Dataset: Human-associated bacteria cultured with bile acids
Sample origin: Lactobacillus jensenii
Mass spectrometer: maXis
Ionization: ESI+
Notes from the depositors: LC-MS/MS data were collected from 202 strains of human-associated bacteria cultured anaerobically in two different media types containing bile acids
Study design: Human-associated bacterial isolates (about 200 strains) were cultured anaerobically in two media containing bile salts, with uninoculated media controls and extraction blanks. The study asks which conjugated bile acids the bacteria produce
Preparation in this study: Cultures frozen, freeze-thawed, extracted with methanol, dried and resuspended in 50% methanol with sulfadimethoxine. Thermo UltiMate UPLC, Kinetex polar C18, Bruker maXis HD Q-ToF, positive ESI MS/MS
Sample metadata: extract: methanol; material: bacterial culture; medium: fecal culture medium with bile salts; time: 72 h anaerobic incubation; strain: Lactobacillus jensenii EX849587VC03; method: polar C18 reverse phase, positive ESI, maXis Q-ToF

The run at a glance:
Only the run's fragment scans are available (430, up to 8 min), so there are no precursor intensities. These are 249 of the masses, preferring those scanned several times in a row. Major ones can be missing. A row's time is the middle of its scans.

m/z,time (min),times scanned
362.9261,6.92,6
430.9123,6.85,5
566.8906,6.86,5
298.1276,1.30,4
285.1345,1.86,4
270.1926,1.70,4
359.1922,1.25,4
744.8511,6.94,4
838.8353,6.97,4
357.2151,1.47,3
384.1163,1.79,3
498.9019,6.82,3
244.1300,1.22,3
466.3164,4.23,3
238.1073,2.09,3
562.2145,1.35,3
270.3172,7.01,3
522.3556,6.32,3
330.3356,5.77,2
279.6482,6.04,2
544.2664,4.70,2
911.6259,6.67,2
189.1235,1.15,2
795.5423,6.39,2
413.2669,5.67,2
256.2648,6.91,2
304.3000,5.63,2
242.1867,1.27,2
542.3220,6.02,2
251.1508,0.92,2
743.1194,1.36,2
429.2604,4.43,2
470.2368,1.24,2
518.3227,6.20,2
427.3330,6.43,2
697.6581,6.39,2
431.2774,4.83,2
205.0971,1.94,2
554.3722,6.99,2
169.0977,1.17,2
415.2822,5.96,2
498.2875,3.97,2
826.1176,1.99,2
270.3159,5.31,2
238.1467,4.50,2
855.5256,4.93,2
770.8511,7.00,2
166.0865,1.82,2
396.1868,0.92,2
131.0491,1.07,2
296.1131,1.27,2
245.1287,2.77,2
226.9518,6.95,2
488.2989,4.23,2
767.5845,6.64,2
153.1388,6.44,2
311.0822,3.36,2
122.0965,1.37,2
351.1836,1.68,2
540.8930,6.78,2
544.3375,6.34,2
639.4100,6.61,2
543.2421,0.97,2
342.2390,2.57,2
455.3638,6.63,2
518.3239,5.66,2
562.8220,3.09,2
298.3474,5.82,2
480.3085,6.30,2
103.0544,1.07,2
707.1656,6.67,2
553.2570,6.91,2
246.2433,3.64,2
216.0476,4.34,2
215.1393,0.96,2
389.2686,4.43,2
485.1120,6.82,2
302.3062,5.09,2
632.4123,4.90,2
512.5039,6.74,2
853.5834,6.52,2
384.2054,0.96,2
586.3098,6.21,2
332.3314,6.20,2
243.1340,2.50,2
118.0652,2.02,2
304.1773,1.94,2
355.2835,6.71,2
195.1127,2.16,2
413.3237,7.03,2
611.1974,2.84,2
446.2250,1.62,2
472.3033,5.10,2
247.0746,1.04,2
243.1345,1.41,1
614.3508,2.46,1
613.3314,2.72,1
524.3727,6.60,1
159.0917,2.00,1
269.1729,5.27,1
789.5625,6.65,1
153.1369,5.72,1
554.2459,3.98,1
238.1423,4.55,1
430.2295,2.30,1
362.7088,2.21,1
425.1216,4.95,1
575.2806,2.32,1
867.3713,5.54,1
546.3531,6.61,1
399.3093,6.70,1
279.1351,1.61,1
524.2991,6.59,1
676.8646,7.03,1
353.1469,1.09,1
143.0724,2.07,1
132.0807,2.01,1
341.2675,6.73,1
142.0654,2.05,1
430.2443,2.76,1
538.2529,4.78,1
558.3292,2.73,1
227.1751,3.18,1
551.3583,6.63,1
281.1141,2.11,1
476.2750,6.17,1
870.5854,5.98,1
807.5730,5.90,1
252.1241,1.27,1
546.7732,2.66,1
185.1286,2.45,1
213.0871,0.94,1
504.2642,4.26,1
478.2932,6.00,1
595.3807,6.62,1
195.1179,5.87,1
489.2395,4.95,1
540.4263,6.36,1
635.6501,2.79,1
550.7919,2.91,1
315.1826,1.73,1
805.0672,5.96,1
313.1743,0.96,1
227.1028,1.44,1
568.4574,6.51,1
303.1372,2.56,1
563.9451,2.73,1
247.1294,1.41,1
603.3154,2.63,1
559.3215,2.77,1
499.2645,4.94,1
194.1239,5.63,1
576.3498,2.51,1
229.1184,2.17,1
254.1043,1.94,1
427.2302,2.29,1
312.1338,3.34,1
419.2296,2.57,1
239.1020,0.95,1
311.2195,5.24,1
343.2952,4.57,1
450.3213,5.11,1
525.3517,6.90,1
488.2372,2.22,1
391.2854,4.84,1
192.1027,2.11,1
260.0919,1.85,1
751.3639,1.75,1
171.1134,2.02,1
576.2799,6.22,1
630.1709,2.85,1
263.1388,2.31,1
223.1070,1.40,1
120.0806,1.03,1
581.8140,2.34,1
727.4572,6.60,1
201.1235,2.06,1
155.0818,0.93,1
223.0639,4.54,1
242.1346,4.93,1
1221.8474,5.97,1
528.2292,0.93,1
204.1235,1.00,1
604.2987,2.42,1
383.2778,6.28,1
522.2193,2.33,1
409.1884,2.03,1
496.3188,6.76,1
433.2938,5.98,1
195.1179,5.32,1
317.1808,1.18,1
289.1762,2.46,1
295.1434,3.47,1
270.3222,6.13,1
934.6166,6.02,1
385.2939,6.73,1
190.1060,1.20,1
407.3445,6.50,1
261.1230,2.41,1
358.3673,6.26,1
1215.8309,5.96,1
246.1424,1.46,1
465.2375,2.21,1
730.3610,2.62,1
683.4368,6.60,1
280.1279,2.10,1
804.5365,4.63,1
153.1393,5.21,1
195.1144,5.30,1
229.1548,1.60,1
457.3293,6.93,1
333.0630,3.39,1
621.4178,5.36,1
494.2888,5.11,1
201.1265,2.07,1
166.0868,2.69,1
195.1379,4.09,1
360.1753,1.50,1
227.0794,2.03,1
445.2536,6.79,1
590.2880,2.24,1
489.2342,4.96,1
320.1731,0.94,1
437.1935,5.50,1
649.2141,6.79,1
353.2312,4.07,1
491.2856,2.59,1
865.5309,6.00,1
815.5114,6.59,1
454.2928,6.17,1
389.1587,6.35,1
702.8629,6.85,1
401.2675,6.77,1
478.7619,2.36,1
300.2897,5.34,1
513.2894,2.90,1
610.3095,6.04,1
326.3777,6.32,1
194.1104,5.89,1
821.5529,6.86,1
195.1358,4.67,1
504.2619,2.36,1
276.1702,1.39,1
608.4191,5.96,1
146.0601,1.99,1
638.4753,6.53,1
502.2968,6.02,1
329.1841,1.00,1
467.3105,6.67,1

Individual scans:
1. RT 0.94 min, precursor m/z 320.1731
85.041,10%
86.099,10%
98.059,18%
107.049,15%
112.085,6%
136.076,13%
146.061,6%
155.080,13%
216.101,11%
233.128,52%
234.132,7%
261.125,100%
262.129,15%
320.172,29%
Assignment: Tentatively N=C(N)NCCCC1NC(=O)C(Cc2ccc(O)cc2)NC1=O or a related isomer (C15H21N5O3, [M+H]+).
Peak assignments:
  320.172: C15H22N5O3+ (precursor)
  261.125: C14H17N2O3+ (loss of CH5N3)
  233.128: C13H17N2O2+ (loss of C2H5N3O)
  216.101: C13H14NO2+
  155.080: C5H9N5O+•
  136.076: C8H10NO+
  107.049: C7H7O+
  98.059: C5H8NO+

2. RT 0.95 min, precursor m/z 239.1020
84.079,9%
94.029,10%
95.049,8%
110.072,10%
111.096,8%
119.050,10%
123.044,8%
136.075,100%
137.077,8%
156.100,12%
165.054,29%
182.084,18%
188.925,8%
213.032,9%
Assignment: Likely Gly-Tyr, NCC(=O)NC(Cc1ccc(O)cc1)C(=O)O or a close isomer (C11H14N2O4, [M+H]+).
Ranked candidates for C11H14N2O4 [M+H]+:
  Gly-Tyr, NCC(=O)NC(Cc1ccc(O)cc1)C(=O)O: 36%
  3-(4-hydroxyphenyl)-2-(methylcarbamoylamino)propanoic acid, CNC(=O)NC(Cc1ccc(O)cc1)C(=O)O: 5%
  other: 59%
Peak assignments:
  165.054: C9H9O3+ (loss of C2H6N2O)
  136.075: C8H10NO+
  123.044: C7H7O2+
  119.050: C8H7O+
  95.049: C6H7O+
  94.029: C5H4NO+

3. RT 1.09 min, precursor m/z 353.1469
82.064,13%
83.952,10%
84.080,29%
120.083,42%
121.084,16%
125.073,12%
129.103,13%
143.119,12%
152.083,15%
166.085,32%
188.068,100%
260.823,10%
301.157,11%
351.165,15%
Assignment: Likely Phenylalanine, NC(Cc1ccccc1)C(=O)O (C9H11NO2, [2M+Na]+). Another ion of the same compound would help confirm this.
Peak assignments:
  188.068: C9H11NNaO2+
  166.085: C9H12NO2+
  152.083: C9H12O2+•
  143.119: C7H15N2O+
  129.103: C6H13N2O+
  84.080: C5H10N+

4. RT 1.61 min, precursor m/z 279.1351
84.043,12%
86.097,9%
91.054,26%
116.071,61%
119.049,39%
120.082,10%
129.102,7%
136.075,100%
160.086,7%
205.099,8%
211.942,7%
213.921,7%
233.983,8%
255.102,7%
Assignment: Tentatively tyrosyl-proline, NC(Cc1ccc(O)cc1)C(=O)N1CCCC1C(=O)O or a related isomer (C14H18N2O4, [M+H]+). Class: Carboxylic acids and derivatives.
Ranked candidates for C14H18N2O4 [M+H]+:
  tyrosyl-proline, NC(Cc1ccc(O)cc1)C(=O)N1CCCC1C(=O)O: 23%
  other: 77%
Peak assignments:
  136.075: C8H10NO+
  129.102: C6H13N2O+
  119.049: C8H7O+
  116.071: C5H10NO2+
  91.054: C7H7+
  86.097: C5H12N+

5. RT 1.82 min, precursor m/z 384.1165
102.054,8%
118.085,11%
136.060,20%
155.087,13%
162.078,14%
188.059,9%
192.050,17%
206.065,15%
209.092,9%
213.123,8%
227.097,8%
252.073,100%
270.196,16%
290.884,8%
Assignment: Tentatively S-N6-succinyladenosine, O=C(O)CC(Nc1ncnc2c1ncn2C1OC(CO)C(O)C1O)C(=O)O or a related isomer (C14H17N5O8, [M+H]+).
Ranked candidates for C14H17N5O8 [M+H]+:
  S-N6-succinyladenosine, O=C(O)CC(Nc1ncnc2c1ncn2C1OC(CO)C(O)C1O)C(=O)O: 45%
  other: 55%
Peak assignments:
  252.073: C9H10N5O4+
  209.092: C10H13N2O3+
  206.065: C7H12NO6+
  192.050: C6H10NO6+
  162.078: C7H8N5+
  136.060: C4H10NO4+
  102.054: C4H8NO2+

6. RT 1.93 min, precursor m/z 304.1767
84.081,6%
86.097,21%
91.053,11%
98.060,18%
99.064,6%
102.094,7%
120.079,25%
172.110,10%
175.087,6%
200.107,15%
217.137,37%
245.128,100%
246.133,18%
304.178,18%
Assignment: Likely N=C(N)NCCCC1NC(=O)C(Cc2ccccc2)NC1=O or a close isomer (C15H21N5O2, [M+H]+). Class: Carboxylic acids and derivatives.
Peak assignments:
  304.178: C15H22N5O2+ (precursor)
  245.128: C14H17N2O2+ (loss of CH5N3)
  200.107: C13H14NO+
  175.087: C10H11N2O+
  98.060: C5H8NO+
  86.097: C5H12N+
  84.081: C5H10N+

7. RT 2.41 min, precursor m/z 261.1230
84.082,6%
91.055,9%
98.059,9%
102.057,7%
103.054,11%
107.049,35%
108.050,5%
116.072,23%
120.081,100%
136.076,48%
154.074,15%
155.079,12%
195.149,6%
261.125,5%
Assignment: Tentatively cyclo(tyrosyl-prolyl), O=C1NC(Cc2ccc(O)cc2)C(=O)N2CCCC12 or a related isomer (C14H16N2O3, [M+H]+).
Ranked candidates for C14H16N2O3 [M+H]+:
  cyclo(tyrosyl-prolyl), O=C1NC(Cc2ccc(O)cc2)C(=O)N2CCCC12: 19%
  other: 81%
Peak assignments:
  261.125: C14H17N2O3+ (precursor)
  154.074: C7H10N2O2+•
  136.076: C8H10NO+
  120.081: C8H10N+
  107.049: C7H7O+
  103.054: C8H7+
  98.059: C5H8NO+
  91.055: C7H7+
  84.082: C5H10N+

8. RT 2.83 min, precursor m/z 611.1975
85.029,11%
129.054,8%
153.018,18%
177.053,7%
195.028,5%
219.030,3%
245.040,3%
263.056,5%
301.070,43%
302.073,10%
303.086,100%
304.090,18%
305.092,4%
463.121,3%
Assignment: C28H34O15, [M+H]+: Hesperidin or an isomer (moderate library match). COc1ccc(C2CC(=O)c3c(O)cc(OC4OC(COC5OC(C)C(O)C(O)C5O)C(O)C(O)C4O)cc3O2)cc1O The spectrum does not separate it from Neohesperidin (COc1ccc(C2CC(=O)c3c(O)cc(OC4OC(CO)C(O)C(O)C4OC4OC(C)C(O)C(O)C4O)cc3O2)cc1O). Class: Phenylpropanoids and polyketides > Flavonoids.
Peak assignments:
  303.086: C16H15O6+
  301.070: C16H13O6+
  263.056: C13H11O6+
  195.028: C9H7O5+
  153.018: C7H5O4+
  129.054: C6H9O3+
  85.029: C4H5O2+

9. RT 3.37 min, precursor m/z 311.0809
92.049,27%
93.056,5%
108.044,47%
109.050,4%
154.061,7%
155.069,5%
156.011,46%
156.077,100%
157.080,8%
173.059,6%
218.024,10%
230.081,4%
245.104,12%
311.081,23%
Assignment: Neutral formula C12H14N4O4S ([M+H]+); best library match Sulfadimethoxine, SMILES O=S(=O)(Nc1cc(OC)nc(OC)n1)c1ccc(N)cc1. Alternative with the same formula: Sulfadoxine (COc1ncnc(NS(=O)(=O)c2ccc(N)cc2)c1OC). Class: Benzenoids / Benzene and substituted derivatives.
Peak assignments:
  311.081: C12H15N4O4S+ (precursor)
  245.104: C12H13N4O2+ (loss of H2O2S)
  218.024: C6H8N3O4S+ (loss of C6H7N)
  156.077: C6H10N3O2+
  156.011: C6H6NO2S+
  154.061: C6H8N3O2+
  108.044: C6H6NO+
  92.049: C6H6N+

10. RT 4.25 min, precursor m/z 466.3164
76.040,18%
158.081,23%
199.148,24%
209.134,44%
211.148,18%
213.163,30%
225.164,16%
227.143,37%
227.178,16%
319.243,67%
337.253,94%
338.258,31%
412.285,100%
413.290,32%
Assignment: Neutral formula C26H43NO6 ([M+H]+); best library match glycocholic acid, SMILES CC(CCC(O)=NCC(=O)O)C1CCC2C3C(O)CC4CC(O)CCC4(C)C3CC(O)C12C.
Peak assignments:
  412.285: C26H38NO3+ (loss of 3 H2O)
  337.253: C24H33O+
  319.243: C24H31+
  227.178: C17H23+
  227.143: C16H19O+
  225.164: C17H21+
  213.163: C16H21+
  211.148: C16H19+
  209.134: C16H17+
  199.148: C15H19+
  158.081: C7H12NO3+

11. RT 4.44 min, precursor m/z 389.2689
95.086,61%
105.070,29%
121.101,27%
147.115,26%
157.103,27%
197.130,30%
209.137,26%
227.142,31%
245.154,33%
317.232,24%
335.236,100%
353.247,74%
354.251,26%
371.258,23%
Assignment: Likely 7-Ketodeoxycholic acid, CC(CCC(=O)O)C1CCC2C3C(=O)CC4CC(O)CCC4(C)C3CC(O)C12C (C24H38O5, [M+H-H2O]+). Class: Steroids and steroid derivatives.
Ranked candidates:
  7-Ketodeoxycholic acid, CC(CCC(=O)O)C1CCC2C3C(=O)CC4CC(O)CCC4(C)C3CC(O)C12C as [M+H-H2O]+: 71%
  9(11),(5beta)-Cholenic acid-3alpha-ol-12-one, CC(CCC(=O)O)C1CCC2C3CCC4CC(O)CCC4(C)C3=CC(=O)C12C as [M+H]+: 4%
  other: 25%
Peak assignments:
  371.258: C24H35O3+ (loss of H2O)
  353.247: C24H33O2+ (loss of 2 H2O)
  335.236: C24H31O+ (loss of 3 H2O)
  245.154: C16H21O2+
  227.142: C16H19O+
  121.101: C9H13+
  105.070: C8H9+
  95.086: C7H11+

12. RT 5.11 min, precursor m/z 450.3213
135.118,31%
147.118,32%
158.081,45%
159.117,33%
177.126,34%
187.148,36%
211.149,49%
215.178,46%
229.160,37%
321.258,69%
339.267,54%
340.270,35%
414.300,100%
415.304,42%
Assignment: Likely Glycoursodeoxycholic acid, CC(CCC(=O)NCC(=O)O)C1CCC2C3C(O)CC4CC(O)CCC4(C)C3CCC12C (C26H43NO5, [M+H]+). Class: Steroids and steroid derivatives.
Ranked candidates for C26H43NO5 [M+H]+:
  Glycoursodeoxycholic acid, CC(CCC(=O)NCC(=O)O)C1CCC2C3C(O)CC4CC(O)CCC4(C)C3CCC12C: 81%
  glycodeoxycholic acid, CC(CCC(=O)NCC(=O)O)C1CCC2C3CCC4CC(O)CCC4(C)C3CC(O)C12C: 3%
  other: 16%
Peak assignments:
  414.300: C26H40NO3+ (loss of 2 H2O)
  339.267: C24H35O+
  321.258: C24H33+
  211.149: C16H19+
  187.148: C14H19+
  177.126: C12H17O+
  159.117: C12H15+
  158.081: C7H12NO3+
  135.118: C10H15+

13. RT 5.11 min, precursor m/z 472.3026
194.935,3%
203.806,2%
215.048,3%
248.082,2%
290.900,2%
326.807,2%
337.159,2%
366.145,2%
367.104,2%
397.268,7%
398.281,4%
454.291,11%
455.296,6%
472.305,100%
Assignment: Elutes with scan 12, and the two masses fit one molecule, C26H43NO5, as [M+H]+ there and [M+Na]+ here. Going by this scan only: Likely glycodeoxycholic acid, CC(CCC(=O)NCC(=O)O)C1CCC2C3CCC4CC(O)CCC4(C)C3CC(O)C12C or a close isomer (C26H43NO5, [M+Na]+).

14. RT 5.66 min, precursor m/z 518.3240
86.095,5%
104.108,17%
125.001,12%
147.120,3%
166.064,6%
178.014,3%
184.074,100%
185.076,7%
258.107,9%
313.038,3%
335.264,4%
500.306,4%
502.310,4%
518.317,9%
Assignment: Fragments are those of a lysophosphatidylcholine. Mass fits LPC 18:3, C26H48NO7P, as [M+H]+.
Peak assignments:
  184.074: C5H15NO4P+

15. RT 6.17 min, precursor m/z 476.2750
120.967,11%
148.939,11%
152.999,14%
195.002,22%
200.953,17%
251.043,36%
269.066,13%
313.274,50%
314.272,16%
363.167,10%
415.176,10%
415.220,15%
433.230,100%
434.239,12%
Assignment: Tentatively the lipid LPE 16:0 (C21H44NO7P, [M+Na]+).
Peak assignments:
  433.230: C19H39NaO7P+ (loss of C2H5N)
  415.220: C19H37NaO6P+ (loss of C2H7NO)
  313.274: C19H37O3+
  195.002: C3H9NaO6P+

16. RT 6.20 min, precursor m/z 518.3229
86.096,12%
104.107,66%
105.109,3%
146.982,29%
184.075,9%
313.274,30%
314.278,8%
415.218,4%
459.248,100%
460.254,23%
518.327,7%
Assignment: C24H50NO7P, seen as [M+Na]+: LPC 16:0.
Peak assignments:
  518.327: C24H50NNaO7P+ (precursor)
  459.248: C21H41NaO7P+ (loss of C3H9N)
  313.274: C19H37O3+
  146.982: C2H5NaO4P+
  104.107: C5H14NO+
  86.096: C5H12N+

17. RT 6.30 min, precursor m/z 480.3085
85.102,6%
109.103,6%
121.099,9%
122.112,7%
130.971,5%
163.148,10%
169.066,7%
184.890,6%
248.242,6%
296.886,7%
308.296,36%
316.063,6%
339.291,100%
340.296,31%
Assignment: lysophosphatidylethanolamine; LPE 18:1; C23H46NO7P; [M+H]+.
Peak assignments:
  339.291: C21H39O3+
  308.296: C20H38NO+
  163.148: C12H19+

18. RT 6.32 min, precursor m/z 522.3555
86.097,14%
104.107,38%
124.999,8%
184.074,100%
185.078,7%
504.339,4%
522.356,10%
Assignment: Level 3: LPC 18:1 | C26H52NO7P | [M+H]+.
Peak assignments:
  522.356: C26H53NO7P+ (precursor)
  184.074: C5H15NO4P+
  124.999: C2H6O4P+
  104.107: C5H14NO+
  86.097: C5H12N+

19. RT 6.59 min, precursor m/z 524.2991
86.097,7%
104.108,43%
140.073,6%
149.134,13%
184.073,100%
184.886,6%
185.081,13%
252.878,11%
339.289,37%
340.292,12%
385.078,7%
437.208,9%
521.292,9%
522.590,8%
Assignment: Tentatively the lipid LPS 18:1 (C24H46NO9P, [M+H]+).
Peak assignments:
  339.289: C21H39O3+
  185.081: C9H13O4+
  184.073: C5H15NO4P+
  104.108: C5H14NO+
  86.097: C5H12N+

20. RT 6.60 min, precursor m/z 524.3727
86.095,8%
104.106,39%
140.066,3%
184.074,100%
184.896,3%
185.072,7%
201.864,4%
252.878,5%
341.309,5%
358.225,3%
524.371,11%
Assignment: lysophosphatidylcholine; LPC 18:0; C26H54NO7P; [M+H]+. The spectrum gives chain length, not branching or attachment site.
Peak assignments:
  524.371: C26H55NO7P+ (precursor)
  184.074: C5H15NO4P+

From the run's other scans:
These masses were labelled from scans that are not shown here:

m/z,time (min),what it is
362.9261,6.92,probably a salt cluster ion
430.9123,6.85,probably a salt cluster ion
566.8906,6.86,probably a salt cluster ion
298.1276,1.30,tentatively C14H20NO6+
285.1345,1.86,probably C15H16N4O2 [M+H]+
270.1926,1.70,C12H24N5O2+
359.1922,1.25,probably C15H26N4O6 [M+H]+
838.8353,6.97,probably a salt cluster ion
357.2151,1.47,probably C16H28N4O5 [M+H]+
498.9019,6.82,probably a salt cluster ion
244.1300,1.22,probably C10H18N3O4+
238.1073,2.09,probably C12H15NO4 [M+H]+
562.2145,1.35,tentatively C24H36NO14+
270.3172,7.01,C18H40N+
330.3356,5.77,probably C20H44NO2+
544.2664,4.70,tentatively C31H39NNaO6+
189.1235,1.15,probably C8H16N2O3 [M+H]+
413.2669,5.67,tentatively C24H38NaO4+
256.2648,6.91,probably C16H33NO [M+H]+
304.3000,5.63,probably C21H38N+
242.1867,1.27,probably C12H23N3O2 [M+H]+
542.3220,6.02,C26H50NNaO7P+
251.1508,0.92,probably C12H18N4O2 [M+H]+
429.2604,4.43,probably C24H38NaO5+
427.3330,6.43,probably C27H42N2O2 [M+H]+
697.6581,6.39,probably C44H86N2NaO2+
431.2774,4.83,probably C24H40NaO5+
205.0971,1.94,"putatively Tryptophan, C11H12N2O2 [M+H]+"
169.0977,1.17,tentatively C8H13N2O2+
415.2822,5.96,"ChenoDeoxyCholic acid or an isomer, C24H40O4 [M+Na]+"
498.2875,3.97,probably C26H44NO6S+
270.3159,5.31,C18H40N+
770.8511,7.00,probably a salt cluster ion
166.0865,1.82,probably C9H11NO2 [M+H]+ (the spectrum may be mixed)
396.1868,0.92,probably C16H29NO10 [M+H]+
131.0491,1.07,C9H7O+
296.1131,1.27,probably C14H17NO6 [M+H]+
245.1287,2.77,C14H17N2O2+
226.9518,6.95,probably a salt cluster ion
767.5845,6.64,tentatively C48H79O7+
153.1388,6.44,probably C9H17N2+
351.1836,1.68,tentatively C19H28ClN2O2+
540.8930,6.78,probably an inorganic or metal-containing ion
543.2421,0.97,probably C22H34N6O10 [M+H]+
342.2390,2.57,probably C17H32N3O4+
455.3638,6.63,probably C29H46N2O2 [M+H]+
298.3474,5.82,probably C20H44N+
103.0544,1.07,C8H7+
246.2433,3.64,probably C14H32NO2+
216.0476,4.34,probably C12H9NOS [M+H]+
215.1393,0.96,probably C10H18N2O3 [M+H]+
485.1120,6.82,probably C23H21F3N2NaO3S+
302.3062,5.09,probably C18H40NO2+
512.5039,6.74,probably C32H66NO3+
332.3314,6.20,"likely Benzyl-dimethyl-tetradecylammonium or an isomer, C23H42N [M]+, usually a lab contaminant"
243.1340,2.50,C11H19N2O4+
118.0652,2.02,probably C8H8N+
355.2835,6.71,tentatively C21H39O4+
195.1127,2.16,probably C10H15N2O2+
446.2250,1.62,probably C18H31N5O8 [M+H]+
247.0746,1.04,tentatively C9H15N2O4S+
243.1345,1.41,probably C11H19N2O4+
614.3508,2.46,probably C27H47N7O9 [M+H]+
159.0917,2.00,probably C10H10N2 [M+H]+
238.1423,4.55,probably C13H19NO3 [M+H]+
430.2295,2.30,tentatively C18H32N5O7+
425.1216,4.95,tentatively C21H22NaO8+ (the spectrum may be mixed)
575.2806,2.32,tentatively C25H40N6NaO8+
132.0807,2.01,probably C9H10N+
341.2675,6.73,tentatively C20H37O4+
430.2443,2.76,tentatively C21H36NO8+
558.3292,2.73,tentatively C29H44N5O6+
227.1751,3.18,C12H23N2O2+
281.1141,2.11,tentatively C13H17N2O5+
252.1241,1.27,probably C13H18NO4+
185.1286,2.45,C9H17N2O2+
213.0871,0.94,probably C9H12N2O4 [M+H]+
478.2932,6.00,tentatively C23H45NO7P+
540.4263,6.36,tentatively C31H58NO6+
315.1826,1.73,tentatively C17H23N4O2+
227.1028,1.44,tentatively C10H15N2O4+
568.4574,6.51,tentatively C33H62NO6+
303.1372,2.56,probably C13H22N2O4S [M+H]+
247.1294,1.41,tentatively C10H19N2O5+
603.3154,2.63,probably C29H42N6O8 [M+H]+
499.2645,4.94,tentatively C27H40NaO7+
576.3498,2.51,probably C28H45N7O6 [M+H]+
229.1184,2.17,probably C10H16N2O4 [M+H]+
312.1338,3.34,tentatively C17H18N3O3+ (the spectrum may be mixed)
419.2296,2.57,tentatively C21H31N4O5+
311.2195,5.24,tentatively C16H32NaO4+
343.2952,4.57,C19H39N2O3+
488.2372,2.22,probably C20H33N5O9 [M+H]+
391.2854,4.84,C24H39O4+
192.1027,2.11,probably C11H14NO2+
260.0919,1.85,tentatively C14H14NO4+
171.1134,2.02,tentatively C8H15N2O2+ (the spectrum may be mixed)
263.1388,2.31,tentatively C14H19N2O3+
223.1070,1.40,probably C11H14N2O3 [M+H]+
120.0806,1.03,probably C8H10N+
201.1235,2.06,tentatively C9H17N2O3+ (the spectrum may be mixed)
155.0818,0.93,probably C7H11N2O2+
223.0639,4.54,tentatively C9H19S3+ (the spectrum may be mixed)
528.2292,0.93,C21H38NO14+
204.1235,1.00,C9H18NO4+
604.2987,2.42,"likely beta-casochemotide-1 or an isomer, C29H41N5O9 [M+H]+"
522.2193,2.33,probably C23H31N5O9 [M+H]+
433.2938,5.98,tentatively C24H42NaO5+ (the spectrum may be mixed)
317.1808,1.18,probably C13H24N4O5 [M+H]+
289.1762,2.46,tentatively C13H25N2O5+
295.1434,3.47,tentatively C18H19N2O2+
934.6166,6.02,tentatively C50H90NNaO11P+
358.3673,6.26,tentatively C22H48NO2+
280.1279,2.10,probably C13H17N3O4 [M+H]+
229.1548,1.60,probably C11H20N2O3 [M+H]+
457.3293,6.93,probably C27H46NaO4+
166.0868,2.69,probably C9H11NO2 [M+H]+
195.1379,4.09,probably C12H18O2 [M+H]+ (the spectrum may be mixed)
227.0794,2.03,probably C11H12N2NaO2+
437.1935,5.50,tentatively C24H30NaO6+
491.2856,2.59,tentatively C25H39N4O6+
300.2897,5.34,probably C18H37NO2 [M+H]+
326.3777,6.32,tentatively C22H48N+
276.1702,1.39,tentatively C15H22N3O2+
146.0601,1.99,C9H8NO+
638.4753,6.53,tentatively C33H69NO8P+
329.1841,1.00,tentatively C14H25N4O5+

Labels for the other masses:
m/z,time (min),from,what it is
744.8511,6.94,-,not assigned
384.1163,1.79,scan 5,"tentatively S-N6-succinyladenosine or an isomer, C14H17N5O8 [M+H]+"
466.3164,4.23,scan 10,"putatively glycocholic acid, C26H43NO6 [M+H]+"
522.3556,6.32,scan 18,"LPC 18:1, C26H52NO7P [M+H]+"
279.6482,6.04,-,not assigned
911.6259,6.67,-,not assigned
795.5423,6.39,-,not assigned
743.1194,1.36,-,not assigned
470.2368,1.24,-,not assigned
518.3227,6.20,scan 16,"putatively LPC 16:0, C24H50NO7P [M+Na]+"
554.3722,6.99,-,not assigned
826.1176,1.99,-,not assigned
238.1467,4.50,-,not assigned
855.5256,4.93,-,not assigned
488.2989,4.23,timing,probably [M+Na]+ of the molecule that gives 466.3164 (putatively glycocholic acid)
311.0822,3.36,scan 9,"putatively Sulfadimethoxine or an isomer, C12H14N4O4S [M+H]+, often an added standard"
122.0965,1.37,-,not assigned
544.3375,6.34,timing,probably [M+Na]+ of the molecule that gives 522.3556 (LPC 18:1)
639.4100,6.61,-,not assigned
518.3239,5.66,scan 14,"LPC 18:3, C26H48NO7P [M+H]+"
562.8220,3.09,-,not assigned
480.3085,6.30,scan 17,"LPE 18:1, C23H46NO7P [M+H]+"
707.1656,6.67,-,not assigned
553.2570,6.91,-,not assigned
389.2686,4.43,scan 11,"likely 7-Ketodeoxycholic acid, C24H38O5 [M+H-H2O]+"
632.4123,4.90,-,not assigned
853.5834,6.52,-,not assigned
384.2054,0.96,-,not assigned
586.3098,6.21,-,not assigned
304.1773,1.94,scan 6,"likely N=C(N)NCCCC1NC(=O)C(Cc2ccccc2)NC1=O or an isomer, C15H21N5O2 [M+H]+"
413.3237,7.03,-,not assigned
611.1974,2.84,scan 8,"tentatively Hesperidin or an isomer, C28H34O15 [M+H]+"
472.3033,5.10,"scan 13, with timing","likely glycodeoxycholic acid or an isomer, C26H43NO5 [M+Na]+, though it may just be [M+Na]+ of the molecule that gives 450.3213 (likely Glycoursodeoxycholic acid)"
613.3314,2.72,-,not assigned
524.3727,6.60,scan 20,"LPC 18:0, C26H54NO7P [M+H]+"
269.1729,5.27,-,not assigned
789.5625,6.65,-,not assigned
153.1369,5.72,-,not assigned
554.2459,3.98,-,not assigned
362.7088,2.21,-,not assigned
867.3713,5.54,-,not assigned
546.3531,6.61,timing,probably [M+Na]+ of the molecule that gives 524.3727 (LPC 18:0)
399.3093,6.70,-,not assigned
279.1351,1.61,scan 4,"tentatively tyrosyl-proline or an isomer, C14H18N2O4 [M+H]+"
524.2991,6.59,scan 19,"tentatively LPS 18:1, C24H46NO9P [M+H]+"
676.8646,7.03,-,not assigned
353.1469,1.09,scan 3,"likely Phenylalanine, C9H11NO2 [2M+Na]+"
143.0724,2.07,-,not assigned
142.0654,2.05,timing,probably [M+H-NH3]+ of the molecule that gives 159.0917 (C10H10N2)
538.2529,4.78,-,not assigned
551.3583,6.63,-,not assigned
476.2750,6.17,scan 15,"tentatively LPE 16:0, C21H44NO7P [M+Na]+"
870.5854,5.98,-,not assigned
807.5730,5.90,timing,probably [2M+Na]+ of the molecule that gives 415.2822 (ChenoDeoxyCholic acid or an isomer)
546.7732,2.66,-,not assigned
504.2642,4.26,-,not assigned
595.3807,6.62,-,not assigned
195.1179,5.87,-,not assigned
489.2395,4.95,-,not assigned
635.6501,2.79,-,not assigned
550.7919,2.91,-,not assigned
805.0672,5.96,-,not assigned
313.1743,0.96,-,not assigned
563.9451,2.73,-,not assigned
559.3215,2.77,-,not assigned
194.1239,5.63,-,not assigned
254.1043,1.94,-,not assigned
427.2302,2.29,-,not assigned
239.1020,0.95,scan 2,"likely Gly-Tyr or an isomer, C11H14N2O4 [M+H]+"
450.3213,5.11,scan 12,"likely Glycoursodeoxycholic acid, C26H43NO5 [M+H]+"
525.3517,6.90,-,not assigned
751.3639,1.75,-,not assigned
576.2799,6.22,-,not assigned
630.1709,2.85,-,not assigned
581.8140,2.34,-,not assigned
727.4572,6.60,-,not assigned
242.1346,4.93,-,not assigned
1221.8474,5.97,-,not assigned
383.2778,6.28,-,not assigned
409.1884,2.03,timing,probably [2M+H]+ of the molecule that gives 205.0971 (putatively Tryptophan)
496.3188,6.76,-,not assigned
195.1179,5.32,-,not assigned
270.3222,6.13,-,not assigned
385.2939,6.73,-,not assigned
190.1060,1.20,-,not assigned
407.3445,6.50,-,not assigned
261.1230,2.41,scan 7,"tentatively cyclo(tyrosyl-prolyl) or an isomer, C14H16N2O3 [M+H]+"
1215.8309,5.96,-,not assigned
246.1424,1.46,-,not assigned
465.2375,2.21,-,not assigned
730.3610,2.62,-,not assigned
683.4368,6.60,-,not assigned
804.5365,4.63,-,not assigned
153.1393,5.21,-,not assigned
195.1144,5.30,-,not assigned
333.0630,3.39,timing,"probably [M+Na]+ of the molecule that gives 311.0822 (putatively Sulfadimethoxine or an isomer), often an added standard"
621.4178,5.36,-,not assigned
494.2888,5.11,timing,probably [M+2Na-H]+ of the molecule that gives 450.3213 (likely Glycoursodeoxycholic acid)
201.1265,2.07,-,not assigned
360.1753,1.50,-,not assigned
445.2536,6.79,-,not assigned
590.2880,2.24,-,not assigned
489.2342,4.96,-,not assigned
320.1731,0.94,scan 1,"tentatively N=C(N)NCCCC1NC(=O)C(Cc2ccc(O)cc2)NC1=O or an isomer, C15H21N5O3 [M+H]+"
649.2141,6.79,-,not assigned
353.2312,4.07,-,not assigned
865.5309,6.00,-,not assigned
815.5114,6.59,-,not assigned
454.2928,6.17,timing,probably [M+H]+ of the molecule that gives 476.2750 (tentatively LPE 16:0)
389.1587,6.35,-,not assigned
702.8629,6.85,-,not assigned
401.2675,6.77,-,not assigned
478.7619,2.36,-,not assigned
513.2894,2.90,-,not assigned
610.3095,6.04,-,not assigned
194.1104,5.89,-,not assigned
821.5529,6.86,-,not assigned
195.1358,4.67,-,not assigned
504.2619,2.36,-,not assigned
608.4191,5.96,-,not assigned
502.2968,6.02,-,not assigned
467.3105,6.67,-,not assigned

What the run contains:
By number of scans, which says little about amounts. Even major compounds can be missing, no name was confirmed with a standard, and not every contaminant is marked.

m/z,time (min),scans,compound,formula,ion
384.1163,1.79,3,tentatively S-N6-succinyladenosine or an isomer,C14H17N5O8,[M+H]+
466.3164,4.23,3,putatively glycocholic acid,C26H43NO6,[M+H]+
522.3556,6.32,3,LPC 18:1,C26H52NO7P,[M+H]+
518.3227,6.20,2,putatively LPC 16:0,C24H50NO7P,[M+Na]+
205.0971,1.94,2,putatively Tryptophan,C11H12N2O2,[M+H]+
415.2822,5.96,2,ChenoDeoxyCholic acid or an isomer,C24H40O4,[M+Na]+
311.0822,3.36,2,"putatively Sulfadimethoxine or an isomer, often an added standard",C12H14N4O4S,[M+H]+
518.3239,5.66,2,LPC 18:3,C26H48NO7P,[M+H]+
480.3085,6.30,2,LPE 18:1,C23H46NO7P,[M+H]+
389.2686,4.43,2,likely 7-Ketodeoxycholic acid,C24H38O5,[M+H-H2O]+
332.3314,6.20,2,"likely Benzyl-dimethyl-tetradecylammonium or an isomer, usually a lab contaminant",C23H42N,[M]+
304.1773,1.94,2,likely N=C(N)NCCCC1NC(=O)C(Cc2ccccc2)NC1=O or an isomer,C15H21N5O2,[M+H]+
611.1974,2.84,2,tentatively Hesperidin or an isomer,C28H34O15,[M+H]+
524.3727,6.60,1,LPC 18:0,C26H54NO7P,[M+H]+
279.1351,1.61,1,tentatively tyrosyl-proline or an isomer,C14H18N2O4,[M+H]+
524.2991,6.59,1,tentatively LPS 18:1,C24H46NO9P,[M+H]+
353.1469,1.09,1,likely Phenylalanine,C9H11NO2,[2M+Na]+
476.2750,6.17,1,tentatively LPE 16:0,C21H44NO7P,[M+Na]+
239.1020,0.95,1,likely Gly-Tyr or an isomer,C11H14N2O4,[M+H]+
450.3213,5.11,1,likely Glycoursodeoxycholic acid,C26H43NO5,[M+H]+
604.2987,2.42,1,likely beta-casochemotide-1 or an isomer,C29H41N5O9,[M+H]+
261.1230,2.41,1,tentatively cyclo(tyrosyl-prolyl) or an isomer,C14H16N2O3,[M+H]+
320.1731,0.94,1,tentatively N=C(N)NCCCC1NC(=O)C(Cc2ccc(O)cc2)NC1=O or an isomer,C15H21N5O3,[M+H]+